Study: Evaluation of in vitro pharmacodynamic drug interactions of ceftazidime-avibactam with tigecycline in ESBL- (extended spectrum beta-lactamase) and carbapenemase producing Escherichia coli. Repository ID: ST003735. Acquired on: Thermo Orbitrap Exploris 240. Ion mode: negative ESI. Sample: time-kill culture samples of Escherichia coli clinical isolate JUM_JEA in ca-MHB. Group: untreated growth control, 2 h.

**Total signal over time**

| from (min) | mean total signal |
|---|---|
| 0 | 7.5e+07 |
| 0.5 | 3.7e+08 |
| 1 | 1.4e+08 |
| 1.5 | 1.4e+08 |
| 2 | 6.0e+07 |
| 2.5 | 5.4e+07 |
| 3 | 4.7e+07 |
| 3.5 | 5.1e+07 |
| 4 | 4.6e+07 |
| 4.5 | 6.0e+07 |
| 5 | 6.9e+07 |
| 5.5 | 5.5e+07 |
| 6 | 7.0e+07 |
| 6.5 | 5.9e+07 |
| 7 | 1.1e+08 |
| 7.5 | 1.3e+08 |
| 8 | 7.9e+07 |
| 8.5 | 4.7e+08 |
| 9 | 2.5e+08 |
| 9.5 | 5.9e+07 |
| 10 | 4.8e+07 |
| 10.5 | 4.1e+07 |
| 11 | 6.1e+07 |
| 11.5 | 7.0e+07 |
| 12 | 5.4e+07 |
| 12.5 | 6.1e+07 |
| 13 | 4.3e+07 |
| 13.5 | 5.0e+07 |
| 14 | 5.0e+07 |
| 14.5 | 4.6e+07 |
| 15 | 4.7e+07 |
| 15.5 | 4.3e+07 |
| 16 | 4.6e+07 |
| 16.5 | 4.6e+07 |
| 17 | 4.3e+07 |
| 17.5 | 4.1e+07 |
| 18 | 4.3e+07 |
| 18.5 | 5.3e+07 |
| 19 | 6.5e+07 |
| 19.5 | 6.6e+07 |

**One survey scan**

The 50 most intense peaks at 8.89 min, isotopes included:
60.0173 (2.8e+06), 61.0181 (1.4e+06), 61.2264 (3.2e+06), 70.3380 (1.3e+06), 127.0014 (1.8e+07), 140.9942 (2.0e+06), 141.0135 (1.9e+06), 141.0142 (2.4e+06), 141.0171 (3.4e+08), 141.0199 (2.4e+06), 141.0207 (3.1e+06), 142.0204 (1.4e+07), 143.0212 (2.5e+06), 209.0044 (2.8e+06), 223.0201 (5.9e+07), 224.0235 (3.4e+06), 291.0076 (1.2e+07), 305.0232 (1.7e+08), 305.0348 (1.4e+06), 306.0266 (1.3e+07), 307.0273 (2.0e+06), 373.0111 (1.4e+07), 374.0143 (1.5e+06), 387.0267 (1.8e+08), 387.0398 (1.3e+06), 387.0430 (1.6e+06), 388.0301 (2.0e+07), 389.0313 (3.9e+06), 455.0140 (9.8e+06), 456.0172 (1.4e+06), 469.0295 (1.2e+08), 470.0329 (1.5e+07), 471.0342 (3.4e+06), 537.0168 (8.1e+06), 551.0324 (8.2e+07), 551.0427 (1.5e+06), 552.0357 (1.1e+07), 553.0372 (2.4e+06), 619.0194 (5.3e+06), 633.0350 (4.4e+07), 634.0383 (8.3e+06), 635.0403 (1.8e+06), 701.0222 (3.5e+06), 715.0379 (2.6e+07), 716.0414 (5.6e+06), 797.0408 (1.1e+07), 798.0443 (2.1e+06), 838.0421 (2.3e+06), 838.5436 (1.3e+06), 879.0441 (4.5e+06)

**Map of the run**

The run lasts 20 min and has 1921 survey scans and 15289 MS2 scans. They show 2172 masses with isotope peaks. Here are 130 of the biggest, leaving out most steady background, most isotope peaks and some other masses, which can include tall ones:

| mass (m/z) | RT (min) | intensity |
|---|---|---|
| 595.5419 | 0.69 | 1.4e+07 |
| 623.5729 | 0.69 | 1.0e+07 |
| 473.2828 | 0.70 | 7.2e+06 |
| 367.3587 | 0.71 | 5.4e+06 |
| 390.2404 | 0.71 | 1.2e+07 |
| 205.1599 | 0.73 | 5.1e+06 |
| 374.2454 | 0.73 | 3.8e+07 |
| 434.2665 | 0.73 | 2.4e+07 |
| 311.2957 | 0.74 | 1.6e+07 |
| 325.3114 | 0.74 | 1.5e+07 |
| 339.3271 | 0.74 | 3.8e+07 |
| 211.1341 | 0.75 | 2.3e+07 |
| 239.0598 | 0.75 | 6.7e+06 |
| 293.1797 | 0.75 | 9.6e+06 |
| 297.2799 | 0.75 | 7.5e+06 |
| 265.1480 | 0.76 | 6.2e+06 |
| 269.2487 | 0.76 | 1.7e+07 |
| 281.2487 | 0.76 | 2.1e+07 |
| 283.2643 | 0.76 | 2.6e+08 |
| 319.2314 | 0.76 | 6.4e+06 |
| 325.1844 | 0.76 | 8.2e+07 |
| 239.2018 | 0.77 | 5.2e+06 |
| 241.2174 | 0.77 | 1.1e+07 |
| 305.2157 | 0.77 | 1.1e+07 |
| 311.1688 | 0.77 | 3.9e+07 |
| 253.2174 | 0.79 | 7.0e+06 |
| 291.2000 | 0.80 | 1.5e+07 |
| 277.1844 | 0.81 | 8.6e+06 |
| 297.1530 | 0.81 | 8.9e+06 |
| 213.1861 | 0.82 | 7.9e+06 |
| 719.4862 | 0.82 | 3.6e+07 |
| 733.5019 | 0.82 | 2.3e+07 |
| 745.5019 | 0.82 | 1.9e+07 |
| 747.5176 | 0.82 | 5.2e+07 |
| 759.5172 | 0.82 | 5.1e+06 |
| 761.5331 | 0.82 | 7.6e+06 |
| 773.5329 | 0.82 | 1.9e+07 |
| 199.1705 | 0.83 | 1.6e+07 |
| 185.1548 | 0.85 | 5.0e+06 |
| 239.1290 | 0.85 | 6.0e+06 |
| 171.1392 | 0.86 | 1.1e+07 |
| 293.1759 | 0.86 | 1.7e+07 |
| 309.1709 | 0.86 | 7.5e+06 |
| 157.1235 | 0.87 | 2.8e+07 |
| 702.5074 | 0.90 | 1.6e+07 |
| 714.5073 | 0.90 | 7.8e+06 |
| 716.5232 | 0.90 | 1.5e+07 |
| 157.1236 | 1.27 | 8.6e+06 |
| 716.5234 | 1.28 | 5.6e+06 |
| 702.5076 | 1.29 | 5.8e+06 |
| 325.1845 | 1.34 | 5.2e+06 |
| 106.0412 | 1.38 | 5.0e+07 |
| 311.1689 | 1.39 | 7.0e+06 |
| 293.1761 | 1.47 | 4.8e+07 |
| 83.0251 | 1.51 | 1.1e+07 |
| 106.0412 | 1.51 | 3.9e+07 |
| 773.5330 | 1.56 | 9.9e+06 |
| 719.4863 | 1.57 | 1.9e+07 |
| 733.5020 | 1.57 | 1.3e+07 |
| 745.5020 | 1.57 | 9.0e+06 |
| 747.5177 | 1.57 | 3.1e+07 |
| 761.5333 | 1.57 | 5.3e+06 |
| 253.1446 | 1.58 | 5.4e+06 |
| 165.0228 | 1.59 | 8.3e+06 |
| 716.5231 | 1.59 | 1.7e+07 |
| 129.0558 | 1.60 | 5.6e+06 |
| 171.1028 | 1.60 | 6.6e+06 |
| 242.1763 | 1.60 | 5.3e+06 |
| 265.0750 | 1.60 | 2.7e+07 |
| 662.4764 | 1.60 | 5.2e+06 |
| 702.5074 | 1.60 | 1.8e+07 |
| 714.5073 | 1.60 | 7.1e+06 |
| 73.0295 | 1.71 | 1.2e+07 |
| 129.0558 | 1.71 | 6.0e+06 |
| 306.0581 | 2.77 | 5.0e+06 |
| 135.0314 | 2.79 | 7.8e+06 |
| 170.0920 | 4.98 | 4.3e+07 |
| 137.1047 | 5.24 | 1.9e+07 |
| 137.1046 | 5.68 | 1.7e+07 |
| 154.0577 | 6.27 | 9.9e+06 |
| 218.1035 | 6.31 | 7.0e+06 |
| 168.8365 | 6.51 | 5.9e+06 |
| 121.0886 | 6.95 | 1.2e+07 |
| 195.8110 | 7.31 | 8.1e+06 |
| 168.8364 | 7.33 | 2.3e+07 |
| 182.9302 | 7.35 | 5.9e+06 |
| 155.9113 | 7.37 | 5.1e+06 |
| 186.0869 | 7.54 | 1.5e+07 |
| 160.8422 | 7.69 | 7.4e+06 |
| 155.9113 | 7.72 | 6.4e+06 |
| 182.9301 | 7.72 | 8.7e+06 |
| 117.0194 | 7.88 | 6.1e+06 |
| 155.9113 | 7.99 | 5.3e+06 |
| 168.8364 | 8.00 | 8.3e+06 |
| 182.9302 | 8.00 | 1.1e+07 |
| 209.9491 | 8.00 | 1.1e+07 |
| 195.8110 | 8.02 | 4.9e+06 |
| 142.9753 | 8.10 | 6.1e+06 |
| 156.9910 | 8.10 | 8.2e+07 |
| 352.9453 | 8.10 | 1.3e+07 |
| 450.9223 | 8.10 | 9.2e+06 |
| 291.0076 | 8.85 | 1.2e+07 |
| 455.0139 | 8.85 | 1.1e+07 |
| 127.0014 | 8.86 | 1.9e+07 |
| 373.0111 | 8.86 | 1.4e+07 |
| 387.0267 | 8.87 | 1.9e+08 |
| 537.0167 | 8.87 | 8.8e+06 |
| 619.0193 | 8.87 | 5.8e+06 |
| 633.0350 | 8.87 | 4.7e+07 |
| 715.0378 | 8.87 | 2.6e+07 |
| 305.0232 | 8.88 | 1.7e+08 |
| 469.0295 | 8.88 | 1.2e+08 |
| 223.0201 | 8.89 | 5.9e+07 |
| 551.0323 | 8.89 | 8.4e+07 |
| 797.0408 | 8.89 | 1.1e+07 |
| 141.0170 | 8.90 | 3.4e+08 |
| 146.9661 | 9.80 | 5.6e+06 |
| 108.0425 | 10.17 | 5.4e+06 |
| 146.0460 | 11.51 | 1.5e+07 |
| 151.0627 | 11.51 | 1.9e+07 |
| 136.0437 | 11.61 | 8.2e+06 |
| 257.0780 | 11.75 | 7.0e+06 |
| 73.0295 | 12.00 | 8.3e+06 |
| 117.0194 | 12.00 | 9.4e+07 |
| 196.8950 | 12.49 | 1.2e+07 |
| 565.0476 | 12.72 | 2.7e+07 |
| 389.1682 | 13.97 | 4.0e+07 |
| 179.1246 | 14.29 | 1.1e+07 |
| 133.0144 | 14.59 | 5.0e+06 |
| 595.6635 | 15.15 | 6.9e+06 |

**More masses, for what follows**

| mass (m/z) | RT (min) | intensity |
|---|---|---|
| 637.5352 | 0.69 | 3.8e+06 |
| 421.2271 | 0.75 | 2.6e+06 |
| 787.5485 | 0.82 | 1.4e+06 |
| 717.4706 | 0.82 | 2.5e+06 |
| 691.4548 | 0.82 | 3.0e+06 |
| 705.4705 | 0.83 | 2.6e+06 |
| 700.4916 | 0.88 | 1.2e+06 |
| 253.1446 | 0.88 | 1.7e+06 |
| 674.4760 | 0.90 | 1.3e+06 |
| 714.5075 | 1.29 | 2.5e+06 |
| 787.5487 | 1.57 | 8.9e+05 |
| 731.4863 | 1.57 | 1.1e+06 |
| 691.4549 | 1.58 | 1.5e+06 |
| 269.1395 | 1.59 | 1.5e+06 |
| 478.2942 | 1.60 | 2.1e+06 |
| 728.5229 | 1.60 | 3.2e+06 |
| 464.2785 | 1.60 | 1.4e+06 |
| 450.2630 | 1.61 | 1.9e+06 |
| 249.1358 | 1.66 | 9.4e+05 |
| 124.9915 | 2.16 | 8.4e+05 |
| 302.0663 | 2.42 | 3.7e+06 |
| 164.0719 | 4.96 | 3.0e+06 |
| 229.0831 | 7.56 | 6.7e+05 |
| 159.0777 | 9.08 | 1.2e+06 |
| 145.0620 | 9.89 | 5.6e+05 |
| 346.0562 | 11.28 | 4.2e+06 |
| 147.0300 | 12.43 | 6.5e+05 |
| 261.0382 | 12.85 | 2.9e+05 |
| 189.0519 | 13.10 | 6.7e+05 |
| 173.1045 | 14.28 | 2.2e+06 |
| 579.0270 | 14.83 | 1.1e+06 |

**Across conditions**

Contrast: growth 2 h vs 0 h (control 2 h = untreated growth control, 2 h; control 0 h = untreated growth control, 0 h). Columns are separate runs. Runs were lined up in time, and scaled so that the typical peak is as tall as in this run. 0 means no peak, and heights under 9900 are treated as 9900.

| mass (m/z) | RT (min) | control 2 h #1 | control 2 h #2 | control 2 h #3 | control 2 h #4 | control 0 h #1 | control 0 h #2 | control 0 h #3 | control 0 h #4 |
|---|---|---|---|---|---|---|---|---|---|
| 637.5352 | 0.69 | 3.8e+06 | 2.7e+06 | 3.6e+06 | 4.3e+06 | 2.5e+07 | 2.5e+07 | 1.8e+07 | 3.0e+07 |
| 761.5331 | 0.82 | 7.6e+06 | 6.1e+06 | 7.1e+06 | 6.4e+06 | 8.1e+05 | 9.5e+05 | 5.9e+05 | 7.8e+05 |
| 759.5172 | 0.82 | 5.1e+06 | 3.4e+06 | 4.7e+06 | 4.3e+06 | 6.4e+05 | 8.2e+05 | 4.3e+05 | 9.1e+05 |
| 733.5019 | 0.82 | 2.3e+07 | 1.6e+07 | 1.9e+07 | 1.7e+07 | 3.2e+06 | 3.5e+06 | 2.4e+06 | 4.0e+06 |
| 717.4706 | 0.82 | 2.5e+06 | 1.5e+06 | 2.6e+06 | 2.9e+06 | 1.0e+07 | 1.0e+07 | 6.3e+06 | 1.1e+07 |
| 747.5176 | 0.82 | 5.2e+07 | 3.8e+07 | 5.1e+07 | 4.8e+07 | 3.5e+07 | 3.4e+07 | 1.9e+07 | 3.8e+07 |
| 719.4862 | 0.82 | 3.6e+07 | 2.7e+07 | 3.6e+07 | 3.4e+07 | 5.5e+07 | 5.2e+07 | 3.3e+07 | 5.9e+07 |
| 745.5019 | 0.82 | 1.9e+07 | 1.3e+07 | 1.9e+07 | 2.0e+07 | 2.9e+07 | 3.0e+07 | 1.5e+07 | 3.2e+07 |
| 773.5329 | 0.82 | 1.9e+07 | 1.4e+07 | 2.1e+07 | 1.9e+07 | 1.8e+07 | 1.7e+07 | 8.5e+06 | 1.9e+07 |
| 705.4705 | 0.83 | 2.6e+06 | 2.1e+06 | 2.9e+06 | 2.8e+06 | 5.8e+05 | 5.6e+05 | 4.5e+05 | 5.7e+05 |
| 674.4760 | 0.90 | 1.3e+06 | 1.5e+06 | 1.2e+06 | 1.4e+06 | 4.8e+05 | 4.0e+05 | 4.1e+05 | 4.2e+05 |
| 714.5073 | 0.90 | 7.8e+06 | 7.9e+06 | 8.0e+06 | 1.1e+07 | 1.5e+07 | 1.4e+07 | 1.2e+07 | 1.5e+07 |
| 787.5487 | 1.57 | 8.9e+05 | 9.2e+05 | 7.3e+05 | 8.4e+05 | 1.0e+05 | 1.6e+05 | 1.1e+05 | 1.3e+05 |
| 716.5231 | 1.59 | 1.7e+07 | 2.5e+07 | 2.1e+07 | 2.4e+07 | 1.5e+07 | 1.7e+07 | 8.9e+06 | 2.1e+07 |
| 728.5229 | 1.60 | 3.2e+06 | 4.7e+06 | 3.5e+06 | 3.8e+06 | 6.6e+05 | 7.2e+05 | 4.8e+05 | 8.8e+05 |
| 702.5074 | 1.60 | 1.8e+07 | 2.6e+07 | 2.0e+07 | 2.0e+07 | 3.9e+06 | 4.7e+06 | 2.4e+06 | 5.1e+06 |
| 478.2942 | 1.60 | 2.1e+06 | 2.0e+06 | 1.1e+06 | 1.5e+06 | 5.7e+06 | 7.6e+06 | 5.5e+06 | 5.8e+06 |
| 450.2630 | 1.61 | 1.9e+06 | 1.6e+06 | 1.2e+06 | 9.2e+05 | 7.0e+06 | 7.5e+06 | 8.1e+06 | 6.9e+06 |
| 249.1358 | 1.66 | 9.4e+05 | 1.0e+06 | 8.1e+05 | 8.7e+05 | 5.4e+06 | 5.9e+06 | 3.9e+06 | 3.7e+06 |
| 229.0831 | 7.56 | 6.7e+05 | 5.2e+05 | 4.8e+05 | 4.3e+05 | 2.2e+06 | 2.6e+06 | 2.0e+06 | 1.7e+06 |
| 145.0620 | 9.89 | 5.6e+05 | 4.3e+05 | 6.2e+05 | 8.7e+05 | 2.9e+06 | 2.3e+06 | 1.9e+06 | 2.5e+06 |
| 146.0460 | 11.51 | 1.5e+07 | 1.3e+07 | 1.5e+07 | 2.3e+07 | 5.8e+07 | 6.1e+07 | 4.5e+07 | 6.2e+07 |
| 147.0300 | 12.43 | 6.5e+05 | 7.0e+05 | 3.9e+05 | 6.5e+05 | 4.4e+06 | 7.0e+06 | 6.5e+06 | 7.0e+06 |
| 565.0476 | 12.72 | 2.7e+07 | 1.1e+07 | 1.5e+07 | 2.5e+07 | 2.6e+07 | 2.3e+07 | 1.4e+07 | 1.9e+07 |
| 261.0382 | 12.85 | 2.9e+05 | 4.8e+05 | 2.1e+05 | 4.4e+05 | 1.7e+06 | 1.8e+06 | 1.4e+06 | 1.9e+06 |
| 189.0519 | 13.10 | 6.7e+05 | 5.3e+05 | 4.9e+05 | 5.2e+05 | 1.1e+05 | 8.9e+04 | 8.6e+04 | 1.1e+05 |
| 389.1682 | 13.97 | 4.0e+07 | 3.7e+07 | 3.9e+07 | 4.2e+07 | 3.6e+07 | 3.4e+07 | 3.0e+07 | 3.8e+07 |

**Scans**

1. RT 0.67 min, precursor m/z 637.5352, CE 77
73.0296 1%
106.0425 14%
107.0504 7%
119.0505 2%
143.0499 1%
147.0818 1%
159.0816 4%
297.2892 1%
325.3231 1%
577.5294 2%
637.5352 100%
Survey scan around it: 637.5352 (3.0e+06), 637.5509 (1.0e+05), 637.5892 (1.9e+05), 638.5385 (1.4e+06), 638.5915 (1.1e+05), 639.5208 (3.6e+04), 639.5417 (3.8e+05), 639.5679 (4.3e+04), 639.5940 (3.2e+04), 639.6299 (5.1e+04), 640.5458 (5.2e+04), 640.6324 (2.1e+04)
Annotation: Likely 2-octaprenylphenol, CC(C)=CCCC(C)=CCCC(C)=CCCC(C)=CCCC(C)=CCCC(C)=CCCC(C)=CCCC(C)=CCc1ccccc1O (C46H70O, [M-H]-). Likely class: Prenol lipids.
Peaks:
- 637.5352 = C46H69O- (precursor)
- 159.0816 = C11H11O- (piece *CC(C)=CCc1ccccc1O)
- 147.0818 = C10H11O- (piece *C(C)=CCc1ccccc1O)
- 143.0499 = C10H7O-
- 119.0505 = C8H7O-
- 107.0504 = C7H7O- (piece *Cc1ccccc1O)
- 106.0425 = C7H6O-•
Chance of each structure for C46H70O [M-H]-:
- 2-octaprenylphenol, CC(C)=CCCC(C)=CCCC(C)=CCCC(C)=CCCC(C)=CCCC(C)=CCCC(C)=CCCC(C)=CCc1ccccc1O (0.72)
- not listed (0.28)

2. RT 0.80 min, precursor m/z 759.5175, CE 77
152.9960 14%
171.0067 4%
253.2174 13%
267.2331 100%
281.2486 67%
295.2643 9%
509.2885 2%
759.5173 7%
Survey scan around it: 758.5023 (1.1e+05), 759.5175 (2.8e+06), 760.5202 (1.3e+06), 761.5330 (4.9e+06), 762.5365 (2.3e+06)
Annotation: Level 3: PG 17:1_18:1 | C41H77O10P | [M-H]-. Chain lengths come from the fragments; sn-positions and double-bond positions are open.
Peaks:
- 759.5173 = C41H76O10P- (precursor)
- 295.2643 = C19H35O2-
- 281.2486 = C18H33O2-
- 267.2331 = C17H31O2-
- 253.2174 = C16H29O2-
- 171.0067 = C3H8O6P-
- 152.9960 = C3H6O5P-

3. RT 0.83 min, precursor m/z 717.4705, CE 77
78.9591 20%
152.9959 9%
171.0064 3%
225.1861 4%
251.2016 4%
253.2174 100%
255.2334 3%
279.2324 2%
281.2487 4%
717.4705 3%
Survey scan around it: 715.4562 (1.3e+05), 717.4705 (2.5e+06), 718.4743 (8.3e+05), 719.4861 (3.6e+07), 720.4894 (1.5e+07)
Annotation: phosphatidylglycerol (or its isomer BMP); PG 16:1_16:1; C38H71O10P; [M-H]-. Double-bond positions are not determined.
Peaks:
- 717.4705 = C38H70O10P- (precursor)
- 253.2174 = C16H29O2-
- 152.9959 = C3H6O5P-
- 78.9591 = O3P-

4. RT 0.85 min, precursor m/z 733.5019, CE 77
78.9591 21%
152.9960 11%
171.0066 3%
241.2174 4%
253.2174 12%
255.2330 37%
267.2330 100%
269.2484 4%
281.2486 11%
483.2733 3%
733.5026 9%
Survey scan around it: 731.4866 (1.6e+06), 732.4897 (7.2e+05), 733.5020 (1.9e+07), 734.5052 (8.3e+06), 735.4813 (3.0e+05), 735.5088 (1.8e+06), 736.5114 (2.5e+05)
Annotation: Level 3: PG 16:0_17:1 | C39H75O10P | [M-H]-.
Peaks:
- 733.5026 = C39H74O10P- (precursor)
- 281.2486 = C18H33O2-
- 269.2484 = C17H33O2-
- 267.2330 = C17H31O2-
- 255.2330 = C16H31O2-
- 253.2174 = C16H29O2-
- 152.9960 = C3H6O5P-
- 78.9591 = O3P-

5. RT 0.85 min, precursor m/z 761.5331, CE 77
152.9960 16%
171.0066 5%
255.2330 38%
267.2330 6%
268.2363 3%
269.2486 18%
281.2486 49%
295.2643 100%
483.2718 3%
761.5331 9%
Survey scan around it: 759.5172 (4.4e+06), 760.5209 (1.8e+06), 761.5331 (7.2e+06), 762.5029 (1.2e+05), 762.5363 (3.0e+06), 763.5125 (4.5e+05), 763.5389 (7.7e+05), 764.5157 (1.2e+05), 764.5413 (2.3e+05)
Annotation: [M-H]- of PG 35:1, C41H79O10P (rule-based lipid annotation). Only the total of carbons and double bonds is known.
Peaks:
- 761.5331 = C41H78O10P- (precursor)
- 295.2643 = C19H35O2-
- 281.2486 = C18H33O2-
- 269.2486 = C17H33O2-
- 267.2330 = C17H31O2-
- 255.2330 = C16H31O2-
- 171.0066 = C3H8O6P-
- 152.9960 = C3H6O5P-

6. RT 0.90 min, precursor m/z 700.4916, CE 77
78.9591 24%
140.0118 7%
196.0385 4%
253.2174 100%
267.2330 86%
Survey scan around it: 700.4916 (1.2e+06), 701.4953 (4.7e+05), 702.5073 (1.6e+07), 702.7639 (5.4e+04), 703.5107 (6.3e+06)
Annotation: Fragments are those of a phosphatidylethanolamine. Mass fits PE 16:1_17:1, C38H72NO8P, as [M-H]-.
Peaks:
- 267.2330 = C17H31O2-
- 253.2174 = C16H29O2-
- 196.0385 = C5H11NO5P-
- 140.0118 = C2H7NO4P-
- 78.9591 = O3P-

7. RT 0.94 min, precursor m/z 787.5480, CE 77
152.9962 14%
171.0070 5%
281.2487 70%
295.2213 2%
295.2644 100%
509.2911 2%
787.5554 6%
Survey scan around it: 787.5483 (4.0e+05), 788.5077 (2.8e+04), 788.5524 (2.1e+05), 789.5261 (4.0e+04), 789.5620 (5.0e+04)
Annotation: Lipid: PG 18:1_19:1 (C43H81O10P, [M-H]-). Double-bond positions are not determined.
Peaks:
- 787.5554 = C43H80O10P- (precursor)
- 295.2644 = C19H35O2-
- 281.2487 = C18H33O2-
- 171.0070 = C3H8O6P-
- 152.9962 = C3H6O5P-

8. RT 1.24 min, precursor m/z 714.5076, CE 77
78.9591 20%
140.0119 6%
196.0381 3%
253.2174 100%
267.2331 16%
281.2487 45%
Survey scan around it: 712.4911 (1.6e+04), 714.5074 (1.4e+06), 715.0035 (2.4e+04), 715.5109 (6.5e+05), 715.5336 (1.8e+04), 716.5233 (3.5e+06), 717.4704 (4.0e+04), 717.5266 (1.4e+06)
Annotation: phosphatidylethanolamine; PE 34:2; C39H74NO8P; [M-H]-.
Peaks:
- 281.2487 = C18H33O2-
- 267.2331 = C17H31O2-
- 253.2174 = C16H29O2-
- 140.0119 = C2H7NO4P-
- 78.9591 = O3P-

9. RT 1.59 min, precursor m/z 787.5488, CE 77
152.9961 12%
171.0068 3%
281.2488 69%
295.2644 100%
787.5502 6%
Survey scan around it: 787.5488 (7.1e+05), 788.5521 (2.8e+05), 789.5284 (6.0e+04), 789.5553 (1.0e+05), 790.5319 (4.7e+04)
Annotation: Fragments are those of a phosphatidylglycerol (or its isomer BMP). Mass fits PG 18:1_19:1, C43H81O10P, as [M-H]-.
Peaks:
- 787.5502 = C43H80O10P- (precursor)
- 295.2644 = C19H35O2-
- 281.2488 = C18H33O2-
- 152.9961 = C3H6O5P-

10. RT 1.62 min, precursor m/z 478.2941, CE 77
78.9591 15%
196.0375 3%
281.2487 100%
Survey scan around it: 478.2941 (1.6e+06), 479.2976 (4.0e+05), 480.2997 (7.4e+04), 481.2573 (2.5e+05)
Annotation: LPE 18:1, C23H46NO7P, [M-H]-; lysophosphatidylethanolamine by its class-specific fragments. Double-bond position and branching are not determined.
Peaks:
- 281.2487 = C18H33O2-
- 78.9591 = O3P-

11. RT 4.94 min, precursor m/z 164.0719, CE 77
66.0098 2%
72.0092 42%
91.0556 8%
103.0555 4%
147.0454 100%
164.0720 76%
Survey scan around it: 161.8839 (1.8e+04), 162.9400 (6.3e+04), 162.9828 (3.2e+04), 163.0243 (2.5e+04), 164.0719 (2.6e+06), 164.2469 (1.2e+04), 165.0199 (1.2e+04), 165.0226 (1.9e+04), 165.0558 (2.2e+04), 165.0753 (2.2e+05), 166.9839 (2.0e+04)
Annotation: Best structure, with high confidence: Phenylalanine, NC(Cc1ccccc1)C(=O)O (C9H11NO2, [M-H]-). Likely class: Carboxylic acids and derivatives.
Peaks:
- 164.0720 = C9H10NO2- (precursor)
- 147.0454 = C9H7O2- (loss of NH3)
- 103.0555 = C8H7- (loss of CH3NO2)
- 91.0556 = C7H7- (piece *Cc1ccccc1)
- 72.0092 = C2H2NO2- (loss of C7H8)
Chance of each structure for C9H11NO2 [M-H]-:
- Phenylalanine, NC(Cc1ccccc1)C(=O)O (0.97)
- not listed (0.03)

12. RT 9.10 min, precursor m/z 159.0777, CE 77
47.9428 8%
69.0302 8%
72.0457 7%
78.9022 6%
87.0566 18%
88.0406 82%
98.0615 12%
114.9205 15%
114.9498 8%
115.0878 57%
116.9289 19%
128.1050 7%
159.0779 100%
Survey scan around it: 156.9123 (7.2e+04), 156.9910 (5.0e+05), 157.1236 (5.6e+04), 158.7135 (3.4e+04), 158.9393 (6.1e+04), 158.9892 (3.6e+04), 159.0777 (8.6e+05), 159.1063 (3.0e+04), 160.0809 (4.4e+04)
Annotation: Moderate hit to alanyl-L-alanine, CC(N)C(=O)NC(C)C(=O)O; C6H12N2O3 as [M-H]-. The formula is firmer than the structure. Belongs to Carboxylic acids and derivatives.
Peaks:
- 159.0779 = C6H11N2O3- (precursor)
- 115.0878 = C5H11N2O- (loss of CO2)
- 98.0615 = C5H8NO- (loss of CH3NO2)
- 88.0406 = C3H6NO2- (loss of C3H5NO)
- 87.0566 = C3H7N2O- (loss of C3H4O2)
- 72.0457 = C3H6NO- (loss of C3H5NO2)

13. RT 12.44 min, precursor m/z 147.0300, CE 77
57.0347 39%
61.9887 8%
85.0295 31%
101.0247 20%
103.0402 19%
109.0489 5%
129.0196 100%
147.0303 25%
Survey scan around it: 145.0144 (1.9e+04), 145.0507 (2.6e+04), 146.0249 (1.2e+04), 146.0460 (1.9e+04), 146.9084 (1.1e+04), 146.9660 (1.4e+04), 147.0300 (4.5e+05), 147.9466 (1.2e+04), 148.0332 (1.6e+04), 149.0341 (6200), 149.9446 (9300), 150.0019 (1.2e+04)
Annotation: Putatively 2-Hydroxyglutaric acid (C5H8O5, [M-H]-): O=C(O)CCC(O)C(=O)O Ambiguous: 3-Hydroxyglutaric acid (O=C(O)CC(O)CC(=O)O) fits too.
Peaks:
- 147.0303 = C5H7O5- (precursor)
- 129.0196 = C5H5O4- (loss of H2O)
- 103.0402 = C4H7O3- (loss of CO2)
- 101.0247 = C4H5O3- (loss of CH2O2)
- 85.0295 = C4H5O2- (loss of CH2O3)
- 57.0347 = C3H5O- (loss of C2H2O4)

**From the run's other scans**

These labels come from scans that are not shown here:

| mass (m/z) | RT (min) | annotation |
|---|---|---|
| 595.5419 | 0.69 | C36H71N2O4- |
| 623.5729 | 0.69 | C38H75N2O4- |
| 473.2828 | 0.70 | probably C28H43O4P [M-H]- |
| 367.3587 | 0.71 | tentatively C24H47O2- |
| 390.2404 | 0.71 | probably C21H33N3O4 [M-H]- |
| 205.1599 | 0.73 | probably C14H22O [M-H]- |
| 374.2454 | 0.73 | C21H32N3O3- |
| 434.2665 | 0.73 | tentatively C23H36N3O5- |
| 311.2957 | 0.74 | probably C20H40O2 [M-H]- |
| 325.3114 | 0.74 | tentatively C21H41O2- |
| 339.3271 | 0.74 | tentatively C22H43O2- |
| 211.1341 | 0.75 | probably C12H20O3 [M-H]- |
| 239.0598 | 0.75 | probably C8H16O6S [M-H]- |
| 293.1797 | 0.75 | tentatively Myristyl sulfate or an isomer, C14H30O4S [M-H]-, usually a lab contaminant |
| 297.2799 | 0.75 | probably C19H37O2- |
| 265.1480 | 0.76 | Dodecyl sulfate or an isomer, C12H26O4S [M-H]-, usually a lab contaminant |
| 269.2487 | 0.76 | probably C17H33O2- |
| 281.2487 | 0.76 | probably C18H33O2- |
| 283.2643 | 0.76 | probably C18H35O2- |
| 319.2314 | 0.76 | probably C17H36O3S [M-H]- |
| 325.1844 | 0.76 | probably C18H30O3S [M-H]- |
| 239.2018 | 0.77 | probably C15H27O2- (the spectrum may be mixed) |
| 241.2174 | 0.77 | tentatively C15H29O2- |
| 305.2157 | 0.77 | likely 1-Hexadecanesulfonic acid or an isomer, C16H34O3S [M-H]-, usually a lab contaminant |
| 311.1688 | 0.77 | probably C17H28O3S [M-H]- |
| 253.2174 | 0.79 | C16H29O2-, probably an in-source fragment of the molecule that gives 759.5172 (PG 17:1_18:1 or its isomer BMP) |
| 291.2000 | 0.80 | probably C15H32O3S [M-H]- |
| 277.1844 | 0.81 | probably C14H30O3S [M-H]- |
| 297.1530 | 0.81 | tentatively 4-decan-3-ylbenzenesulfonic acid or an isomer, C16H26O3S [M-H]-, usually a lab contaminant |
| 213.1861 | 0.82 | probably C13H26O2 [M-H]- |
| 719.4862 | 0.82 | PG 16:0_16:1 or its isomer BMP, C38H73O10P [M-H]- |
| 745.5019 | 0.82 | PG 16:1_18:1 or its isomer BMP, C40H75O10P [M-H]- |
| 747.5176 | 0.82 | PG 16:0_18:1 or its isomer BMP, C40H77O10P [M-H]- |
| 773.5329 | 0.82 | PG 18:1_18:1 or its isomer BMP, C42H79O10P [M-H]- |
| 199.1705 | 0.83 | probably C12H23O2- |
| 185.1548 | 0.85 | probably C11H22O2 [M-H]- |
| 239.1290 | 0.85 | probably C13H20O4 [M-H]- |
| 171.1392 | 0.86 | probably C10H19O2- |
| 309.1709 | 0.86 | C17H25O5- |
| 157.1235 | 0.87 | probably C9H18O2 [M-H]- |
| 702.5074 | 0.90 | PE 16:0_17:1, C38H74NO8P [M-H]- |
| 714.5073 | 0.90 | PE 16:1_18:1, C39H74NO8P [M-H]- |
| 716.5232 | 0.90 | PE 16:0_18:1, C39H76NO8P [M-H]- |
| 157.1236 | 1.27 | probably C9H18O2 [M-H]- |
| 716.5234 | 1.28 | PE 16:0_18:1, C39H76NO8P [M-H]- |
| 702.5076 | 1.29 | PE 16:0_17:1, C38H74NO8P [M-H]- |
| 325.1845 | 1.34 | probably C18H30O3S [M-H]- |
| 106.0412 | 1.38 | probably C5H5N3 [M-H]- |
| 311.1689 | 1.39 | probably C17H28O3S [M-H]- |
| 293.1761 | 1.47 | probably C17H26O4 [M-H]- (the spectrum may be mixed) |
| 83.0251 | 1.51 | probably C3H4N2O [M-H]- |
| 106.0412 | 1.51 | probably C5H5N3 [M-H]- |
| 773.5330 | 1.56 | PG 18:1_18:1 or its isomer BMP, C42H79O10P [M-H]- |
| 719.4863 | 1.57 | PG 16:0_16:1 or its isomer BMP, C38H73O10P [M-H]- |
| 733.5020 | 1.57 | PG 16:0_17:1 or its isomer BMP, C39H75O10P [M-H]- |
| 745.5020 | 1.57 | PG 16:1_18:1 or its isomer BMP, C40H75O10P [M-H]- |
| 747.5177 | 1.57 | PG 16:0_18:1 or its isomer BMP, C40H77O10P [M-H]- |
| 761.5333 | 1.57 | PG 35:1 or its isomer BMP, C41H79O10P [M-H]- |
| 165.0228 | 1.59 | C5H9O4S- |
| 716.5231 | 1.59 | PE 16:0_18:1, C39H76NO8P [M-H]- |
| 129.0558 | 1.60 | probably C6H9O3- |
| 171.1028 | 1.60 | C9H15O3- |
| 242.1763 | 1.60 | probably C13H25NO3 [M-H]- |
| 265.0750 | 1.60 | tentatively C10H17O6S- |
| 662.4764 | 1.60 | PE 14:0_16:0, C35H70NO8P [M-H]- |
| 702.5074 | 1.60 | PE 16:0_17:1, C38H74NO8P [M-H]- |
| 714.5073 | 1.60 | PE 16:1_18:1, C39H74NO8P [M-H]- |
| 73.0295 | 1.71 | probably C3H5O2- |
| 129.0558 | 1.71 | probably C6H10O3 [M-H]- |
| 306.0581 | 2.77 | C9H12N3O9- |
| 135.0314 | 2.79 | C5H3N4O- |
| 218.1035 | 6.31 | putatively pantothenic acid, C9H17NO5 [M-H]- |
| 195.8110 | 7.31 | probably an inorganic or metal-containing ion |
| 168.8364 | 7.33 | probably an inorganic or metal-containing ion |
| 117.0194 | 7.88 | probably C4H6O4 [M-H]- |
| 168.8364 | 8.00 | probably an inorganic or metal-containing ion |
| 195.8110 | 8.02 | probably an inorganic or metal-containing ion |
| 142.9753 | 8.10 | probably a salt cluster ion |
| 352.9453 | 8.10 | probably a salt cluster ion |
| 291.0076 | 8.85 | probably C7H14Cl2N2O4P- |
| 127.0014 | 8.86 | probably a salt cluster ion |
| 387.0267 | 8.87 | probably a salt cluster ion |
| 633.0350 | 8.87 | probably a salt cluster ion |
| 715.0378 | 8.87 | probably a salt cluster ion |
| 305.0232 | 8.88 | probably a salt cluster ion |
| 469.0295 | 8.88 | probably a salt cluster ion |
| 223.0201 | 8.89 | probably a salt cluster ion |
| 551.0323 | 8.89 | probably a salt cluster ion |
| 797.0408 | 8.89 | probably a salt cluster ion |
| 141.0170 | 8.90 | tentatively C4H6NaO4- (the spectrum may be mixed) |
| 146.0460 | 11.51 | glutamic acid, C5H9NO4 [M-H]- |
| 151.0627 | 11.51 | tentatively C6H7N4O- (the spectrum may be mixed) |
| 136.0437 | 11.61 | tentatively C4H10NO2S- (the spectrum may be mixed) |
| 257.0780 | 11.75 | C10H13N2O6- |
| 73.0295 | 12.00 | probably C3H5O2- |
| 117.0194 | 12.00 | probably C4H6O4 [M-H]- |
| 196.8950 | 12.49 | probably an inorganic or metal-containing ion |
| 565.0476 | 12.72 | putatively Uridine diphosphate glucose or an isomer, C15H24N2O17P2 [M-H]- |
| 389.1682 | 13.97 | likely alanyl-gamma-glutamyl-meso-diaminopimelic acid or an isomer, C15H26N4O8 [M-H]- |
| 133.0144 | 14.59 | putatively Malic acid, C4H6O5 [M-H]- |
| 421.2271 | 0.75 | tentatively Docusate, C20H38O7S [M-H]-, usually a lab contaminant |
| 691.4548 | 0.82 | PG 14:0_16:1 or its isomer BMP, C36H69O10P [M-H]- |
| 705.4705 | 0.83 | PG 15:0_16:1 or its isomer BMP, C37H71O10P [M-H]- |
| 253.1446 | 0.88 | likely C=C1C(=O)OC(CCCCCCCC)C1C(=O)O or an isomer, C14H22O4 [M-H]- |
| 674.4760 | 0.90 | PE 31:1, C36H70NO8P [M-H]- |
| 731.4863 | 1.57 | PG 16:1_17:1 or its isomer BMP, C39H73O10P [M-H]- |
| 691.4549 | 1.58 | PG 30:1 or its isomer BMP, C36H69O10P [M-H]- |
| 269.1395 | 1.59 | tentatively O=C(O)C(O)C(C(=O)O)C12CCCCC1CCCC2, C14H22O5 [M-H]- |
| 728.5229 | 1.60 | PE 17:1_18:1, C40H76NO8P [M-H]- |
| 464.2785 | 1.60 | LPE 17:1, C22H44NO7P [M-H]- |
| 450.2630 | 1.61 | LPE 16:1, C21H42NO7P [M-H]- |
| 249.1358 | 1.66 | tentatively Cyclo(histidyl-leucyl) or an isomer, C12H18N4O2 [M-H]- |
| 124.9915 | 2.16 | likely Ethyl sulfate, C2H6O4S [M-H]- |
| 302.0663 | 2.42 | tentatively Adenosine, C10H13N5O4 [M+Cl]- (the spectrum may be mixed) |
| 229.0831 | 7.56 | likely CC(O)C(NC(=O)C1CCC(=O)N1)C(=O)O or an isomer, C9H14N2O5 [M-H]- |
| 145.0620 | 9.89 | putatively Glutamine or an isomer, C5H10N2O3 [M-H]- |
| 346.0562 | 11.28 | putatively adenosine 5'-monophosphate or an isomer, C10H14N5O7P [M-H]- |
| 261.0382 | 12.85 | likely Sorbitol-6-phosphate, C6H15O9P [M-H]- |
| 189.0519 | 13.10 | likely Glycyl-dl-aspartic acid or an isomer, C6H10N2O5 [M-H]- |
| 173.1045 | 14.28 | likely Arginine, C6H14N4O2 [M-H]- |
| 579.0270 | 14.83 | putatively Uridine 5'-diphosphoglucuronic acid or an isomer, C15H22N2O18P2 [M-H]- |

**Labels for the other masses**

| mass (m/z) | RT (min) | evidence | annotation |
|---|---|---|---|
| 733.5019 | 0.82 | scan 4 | PG 16:0_17:1 or its isomer BMP, C39H75O10P [M-H]- |
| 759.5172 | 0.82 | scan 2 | PG 17:1_18:1 or its isomer BMP, C41H77O10P [M-H]- |
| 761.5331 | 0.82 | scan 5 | PG 35:1 or its isomer BMP, C41H79O10P [M-H]- |
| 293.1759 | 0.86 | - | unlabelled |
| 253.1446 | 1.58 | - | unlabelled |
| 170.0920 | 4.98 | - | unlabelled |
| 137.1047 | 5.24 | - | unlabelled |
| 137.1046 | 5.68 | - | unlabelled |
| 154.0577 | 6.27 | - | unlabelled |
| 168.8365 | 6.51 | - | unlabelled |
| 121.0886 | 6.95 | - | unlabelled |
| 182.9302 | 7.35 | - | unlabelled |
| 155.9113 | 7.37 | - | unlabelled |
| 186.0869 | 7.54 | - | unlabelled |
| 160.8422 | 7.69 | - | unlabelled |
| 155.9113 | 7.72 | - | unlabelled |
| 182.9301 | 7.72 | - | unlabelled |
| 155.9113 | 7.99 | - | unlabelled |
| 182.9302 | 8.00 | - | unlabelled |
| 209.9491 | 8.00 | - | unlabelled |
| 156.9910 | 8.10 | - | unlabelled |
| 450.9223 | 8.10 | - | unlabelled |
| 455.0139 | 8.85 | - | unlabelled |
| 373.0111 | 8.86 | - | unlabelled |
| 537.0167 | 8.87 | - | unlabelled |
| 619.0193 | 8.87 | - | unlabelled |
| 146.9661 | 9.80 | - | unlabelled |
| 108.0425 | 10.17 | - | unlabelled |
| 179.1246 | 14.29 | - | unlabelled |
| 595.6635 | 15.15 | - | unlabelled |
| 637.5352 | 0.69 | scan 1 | likely 2-octaprenylphenol, C46H70O [M-H]- |
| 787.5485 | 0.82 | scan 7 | PG 18:1_19:1 or its isomer BMP, C43H81O10P [M-H]- |
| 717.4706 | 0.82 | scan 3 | PG 16:1_16:1 or its isomer BMP, C38H71O10P [M-H]- |
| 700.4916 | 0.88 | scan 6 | PE 16:1_17:1, C38H72NO8P [M-H]- |
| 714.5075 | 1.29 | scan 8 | PE 34:2, C39H74NO8P [M-H]- |
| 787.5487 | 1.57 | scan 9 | PG 18:1_19:1 or its isomer BMP, C43H81O10P [M-H]- |
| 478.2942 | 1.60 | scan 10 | LPE 18:1, C23H46NO7P [M-H]- |
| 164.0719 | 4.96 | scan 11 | Phenylalanine, C9H11NO2 [M-H]- |
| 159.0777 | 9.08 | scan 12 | tentatively alanyl-L-alanine or an isomer, C6H12N2O3 [M-H]- |
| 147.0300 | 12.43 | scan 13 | putatively 2-Hydroxyglutaric acid or an isomer, C5H8O5 [M-H]- |

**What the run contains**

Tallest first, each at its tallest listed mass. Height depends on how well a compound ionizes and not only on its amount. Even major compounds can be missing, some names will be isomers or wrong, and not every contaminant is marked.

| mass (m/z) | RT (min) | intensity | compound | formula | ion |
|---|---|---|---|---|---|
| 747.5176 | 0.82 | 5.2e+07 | PG 16:0_18:1 or its isomer BMP | C40H77O10P | [M-H]- |
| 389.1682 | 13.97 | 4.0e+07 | likely alanyl-gamma-glutamyl-meso-diaminopimelic acid or an isomer | C15H26N4O8 | [M-H]- |
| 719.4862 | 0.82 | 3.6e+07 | PG 16:0_16:1 or its isomer BMP | C38H73O10P | [M-H]- |
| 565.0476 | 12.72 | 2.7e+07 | putatively Uridine diphosphate glucose or an isomer | C15H24N2O17P2 | [M-H]- |
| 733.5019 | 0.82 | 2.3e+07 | PG 16:0_17:1 or its isomer BMP | C39H75O10P | [M-H]- |
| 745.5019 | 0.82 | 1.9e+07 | PG 16:1_18:1 or its isomer BMP | C40H75O10P | [M-H]- |
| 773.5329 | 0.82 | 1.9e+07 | PG 18:1_18:1 or its isomer BMP | C42H79O10P | [M-H]- |
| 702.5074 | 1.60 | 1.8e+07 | PE 16:0_17:1 | C38H74NO8P | [M-H]- |
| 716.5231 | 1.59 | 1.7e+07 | PE 16:0_18:1 | C39H76NO8P | [M-H]- |
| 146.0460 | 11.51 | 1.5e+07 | glutamic acid | C5H9NO4 | [M-H]- |
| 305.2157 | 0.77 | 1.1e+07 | likely 1-Hexadecanesulfonic acid or an isomer, usually a lab contaminant | C16H34O3S | [M-H]- |
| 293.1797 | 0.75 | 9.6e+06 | tentatively Myristyl sulfate or an isomer, usually a lab contaminant | C14H30O4S | [M-H]- |
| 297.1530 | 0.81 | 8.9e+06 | tentatively 4-decan-3-ylbenzenesulfonic acid or an isomer, usually a lab contaminant | C16H26O3S | [M-H]- |
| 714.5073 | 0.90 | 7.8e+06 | PE 16:1_18:1 | C39H74NO8P | [M-H]- |
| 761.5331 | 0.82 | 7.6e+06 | PG 35:1 or its isomer BMP | C41H79O10P | [M-H]- |
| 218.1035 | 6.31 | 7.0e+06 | putatively pantothenic acid | C9H17NO5 | [M-H]- |
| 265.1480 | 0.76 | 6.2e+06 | Dodecyl sulfate or an isomer, usually a lab contaminant | C12H26O4S | [M-H]- |
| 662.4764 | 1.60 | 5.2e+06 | PE 14:0_16:0 | C35H70NO8P | [M-H]- |
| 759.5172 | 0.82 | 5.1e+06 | PG 17:1_18:1 or its isomer BMP | C41H77O10P | [M-H]- |
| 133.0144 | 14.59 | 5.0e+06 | putatively Malic acid | C4H6O5 | [M-H]- |
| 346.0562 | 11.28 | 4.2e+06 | putatively adenosine 5'-monophosphate or an isomer | C10H14N5O7P | [M-H]- |
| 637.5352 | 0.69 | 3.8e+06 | likely 2-octaprenylphenol | C46H70O | [M-H]- |
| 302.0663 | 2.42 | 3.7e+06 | tentatively Adenosine (the spectrum may be mixed) | C10H13N5O4 | [M+Cl]- |
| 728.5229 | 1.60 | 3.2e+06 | PE 17:1_18:1 | C40H76NO8P | [M-H]- |
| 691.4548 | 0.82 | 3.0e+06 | PG 14:0_16:1 or its isomer BMP | C36H69O10P | [M-H]- |
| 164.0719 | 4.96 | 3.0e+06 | Phenylalanine | C9H11NO2 | [M-H]- |
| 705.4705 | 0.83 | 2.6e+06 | PG 15:0_16:1 or its isomer BMP | C37H71O10P | [M-H]- |
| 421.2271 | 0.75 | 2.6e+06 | tentatively Docusate, usually a lab contaminant | C20H38O7S | [M-H]- |
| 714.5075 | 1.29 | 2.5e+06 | PE 34:2 | C39H74NO8P | [M-H]- |
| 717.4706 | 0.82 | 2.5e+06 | PG 16:1_16:1 or its isomer BMP | C38H71O10P | [M-H]- |
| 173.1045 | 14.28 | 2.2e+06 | likely Arginine | C6H14N4O2 | [M-H]- |
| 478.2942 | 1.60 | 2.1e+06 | LPE 18:1 | C23H46NO7P | [M-H]- |
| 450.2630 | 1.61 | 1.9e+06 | LPE 16:1 | C21H42NO7P | [M-H]- |
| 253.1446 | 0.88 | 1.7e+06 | likely C=C1C(=O)OC(CCCCCCCC)C1C(=O)O or an isomer | C14H22O4 | [M-H]- |
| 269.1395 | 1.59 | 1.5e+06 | tentatively O=C(O)C(O)C(C(=O)O)C12CCCCC1CCCC2 | C14H22O5 | [M-H]- |
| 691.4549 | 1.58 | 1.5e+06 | PG 30:1 or its isomer BMP | C36H69O10P | [M-H]- |
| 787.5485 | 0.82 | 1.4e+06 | PG 18:1_19:1 or its isomer BMP | C43H81O10P | [M-H]- |
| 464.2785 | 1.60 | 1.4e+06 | LPE 17:1 | C22H44NO7P | [M-H]- |
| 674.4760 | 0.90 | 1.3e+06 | PE 31:1 | C36H70NO8P | [M-H]- |
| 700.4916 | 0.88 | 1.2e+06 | PE 16:1_17:1 | C38H72NO8P | [M-H]- |
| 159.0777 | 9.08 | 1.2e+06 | tentatively alanyl-L-alanine or an isomer | C6H12N2O3 | [M-H]- |
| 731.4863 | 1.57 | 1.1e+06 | PG 16:1_17:1 or its isomer BMP | C39H73O10P | [M-H]- |
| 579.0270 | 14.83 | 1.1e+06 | putatively Uridine 5'-diphosphoglucuronic acid or an isomer | C15H22N2O18P2 | [M-H]- |
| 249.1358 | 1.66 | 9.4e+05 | tentatively Cyclo(histidyl-leucyl) or an isomer | C12H18N4O2 | [M-H]- |
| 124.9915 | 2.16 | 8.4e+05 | likely Ethyl sulfate | C2H6O4S | [M-H]- |

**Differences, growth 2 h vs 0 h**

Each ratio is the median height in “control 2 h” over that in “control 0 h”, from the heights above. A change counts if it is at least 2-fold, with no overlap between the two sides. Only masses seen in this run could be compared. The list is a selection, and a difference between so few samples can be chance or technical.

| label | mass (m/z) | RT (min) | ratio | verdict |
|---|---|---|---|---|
| PG 35:1 or its isomer BMP, C41H79O10P [M-H]- | 761.5331 | 0.82 | 8.5 | more in control 2 h |
| PG 18:1_19:1 or its isomer BMP, C43H81O10P [M-H]- | 787.5487 | 1.57 | 7.2 | more in control 2 h |
| PG 17:1_18:1 or its isomer BMP, C41H77O10P [M-H]- | 759.5172 | 0.82 | 6.2 | more in control 2 h |
| PG 16:0_17:1 or its isomer BMP, C39H75O10P [M-H]- | 733.5019 | 0.82 | 5.4 | more in control 2 h |
| PE 17:1_18:1, C40H76NO8P [M-H]- | 728.5229 | 1.60 | 5.3 | more in control 2 h |
| likely Glycyl-dl-aspartic acid or an isomer, C6H10N2O5 [M-H]- | 189.0519 | 13.10 | 5.3 | more in control 2 h |
| PG 15:0_16:1 or its isomer BMP, C37H71O10P [M-H]- | 705.4705 | 0.83 | 4.8 | more in control 2 h |
| PE 16:0_17:1, C38H74NO8P [M-H]- | 702.5074 | 1.60 | 4.7 | more in control 2 h |
| PE 31:1, C36H70NO8P [M-H]- | 674.4760 | 0.90 | 3.3 | more in control 2 h |
| PG 16:0_18:1 or its isomer BMP, C40H77O10P [M-H]- | 747.5176 | 0.82 | 1.4 | not clearly different |
| PE 16:0_18:1, C39H76NO8P [M-H]- | 716.5231 | 1.59 | 1.4 | not clearly different |
| likely alanyl-gamma-glutamyl-meso-diaminopimelic acid or an isomer, C15H26N4O8 [M-H]- | 389.1682 | 13.97 | 1.1 | not clearly different |
| PG 18:1_18:1 or its isomer BMP, C42H79O10P [M-H]- | 773.5329 | 0.82 | 1.1 | not clearly different |
| putatively Uridine diphosphate glucose or an isomer, C15H24N2O17P2 [M-H]- | 565.0476 | 12.72 | 0.95 | not clearly different |
| PG 16:0_16:1 or its isomer BMP, C38H73O10P [M-H]- | 719.4862 | 0.82 | 0.65 | not clearly different |
| PG 16:1_18:1 or its isomer BMP, C40H75O10P [M-H]- | 745.5019 | 0.82 | 0.64 | not clearly different |
| PE 16:1_18:1, C39H74NO8P [M-H]- | 714.5073 | 0.90 | 0.55 | not clearly different |
| LPE 18:1, C23H46NO7P [M-H]- | 478.2942 | 1.60 | 0.3 | less in control 2 h |
| PG 16:1_16:1 or its isomer BMP, C38H71O10P [M-H]- | 717.4706 | 0.82 | 0.26 | less in control 2 h |
| glutamic acid, C5H9NO4 [M-H]- | 146.0460 | 11.51 | 0.252 | less in control 2 h |
| putatively Glutamine or an isomer, C5H10N2O3 [M-H]- | 145.0620 | 9.89 | 0.246 | less in control 2 h |
| likely CC(O)C(NC(=O)C1CCC(=O)N1)C(=O)O or an isomer, C9H14N2O5 [M-H]- | 229.0831 | 7.56 | 0.24 | less in control 2 h |
| likely Sorbitol-6-phosphate, C6H15O9P [M-H]- | 261.0382 | 12.85 | 0.21 | less in control 2 h |
| tentatively Cyclo(histidyl-leucyl) or an isomer, C12H18N4O2 [M-H]- | 249.1358 | 1.66 | 0.19 | less in control 2 h |
| LPE 16:1, C21H42NO7P [M-H]- | 450.2630 | 1.61 | 0.19 | less in control 2 h |
| likely 2-octaprenylphenol, C46H70O [M-H]- | 637.5352 | 0.69 | 0.15 | less in control 2 h |
| putatively 2-Hydroxyglutaric acid or an isomer, C5H8O5 [M-H]- | 147.0300 | 12.43 | 0.096 | less in control 2 h |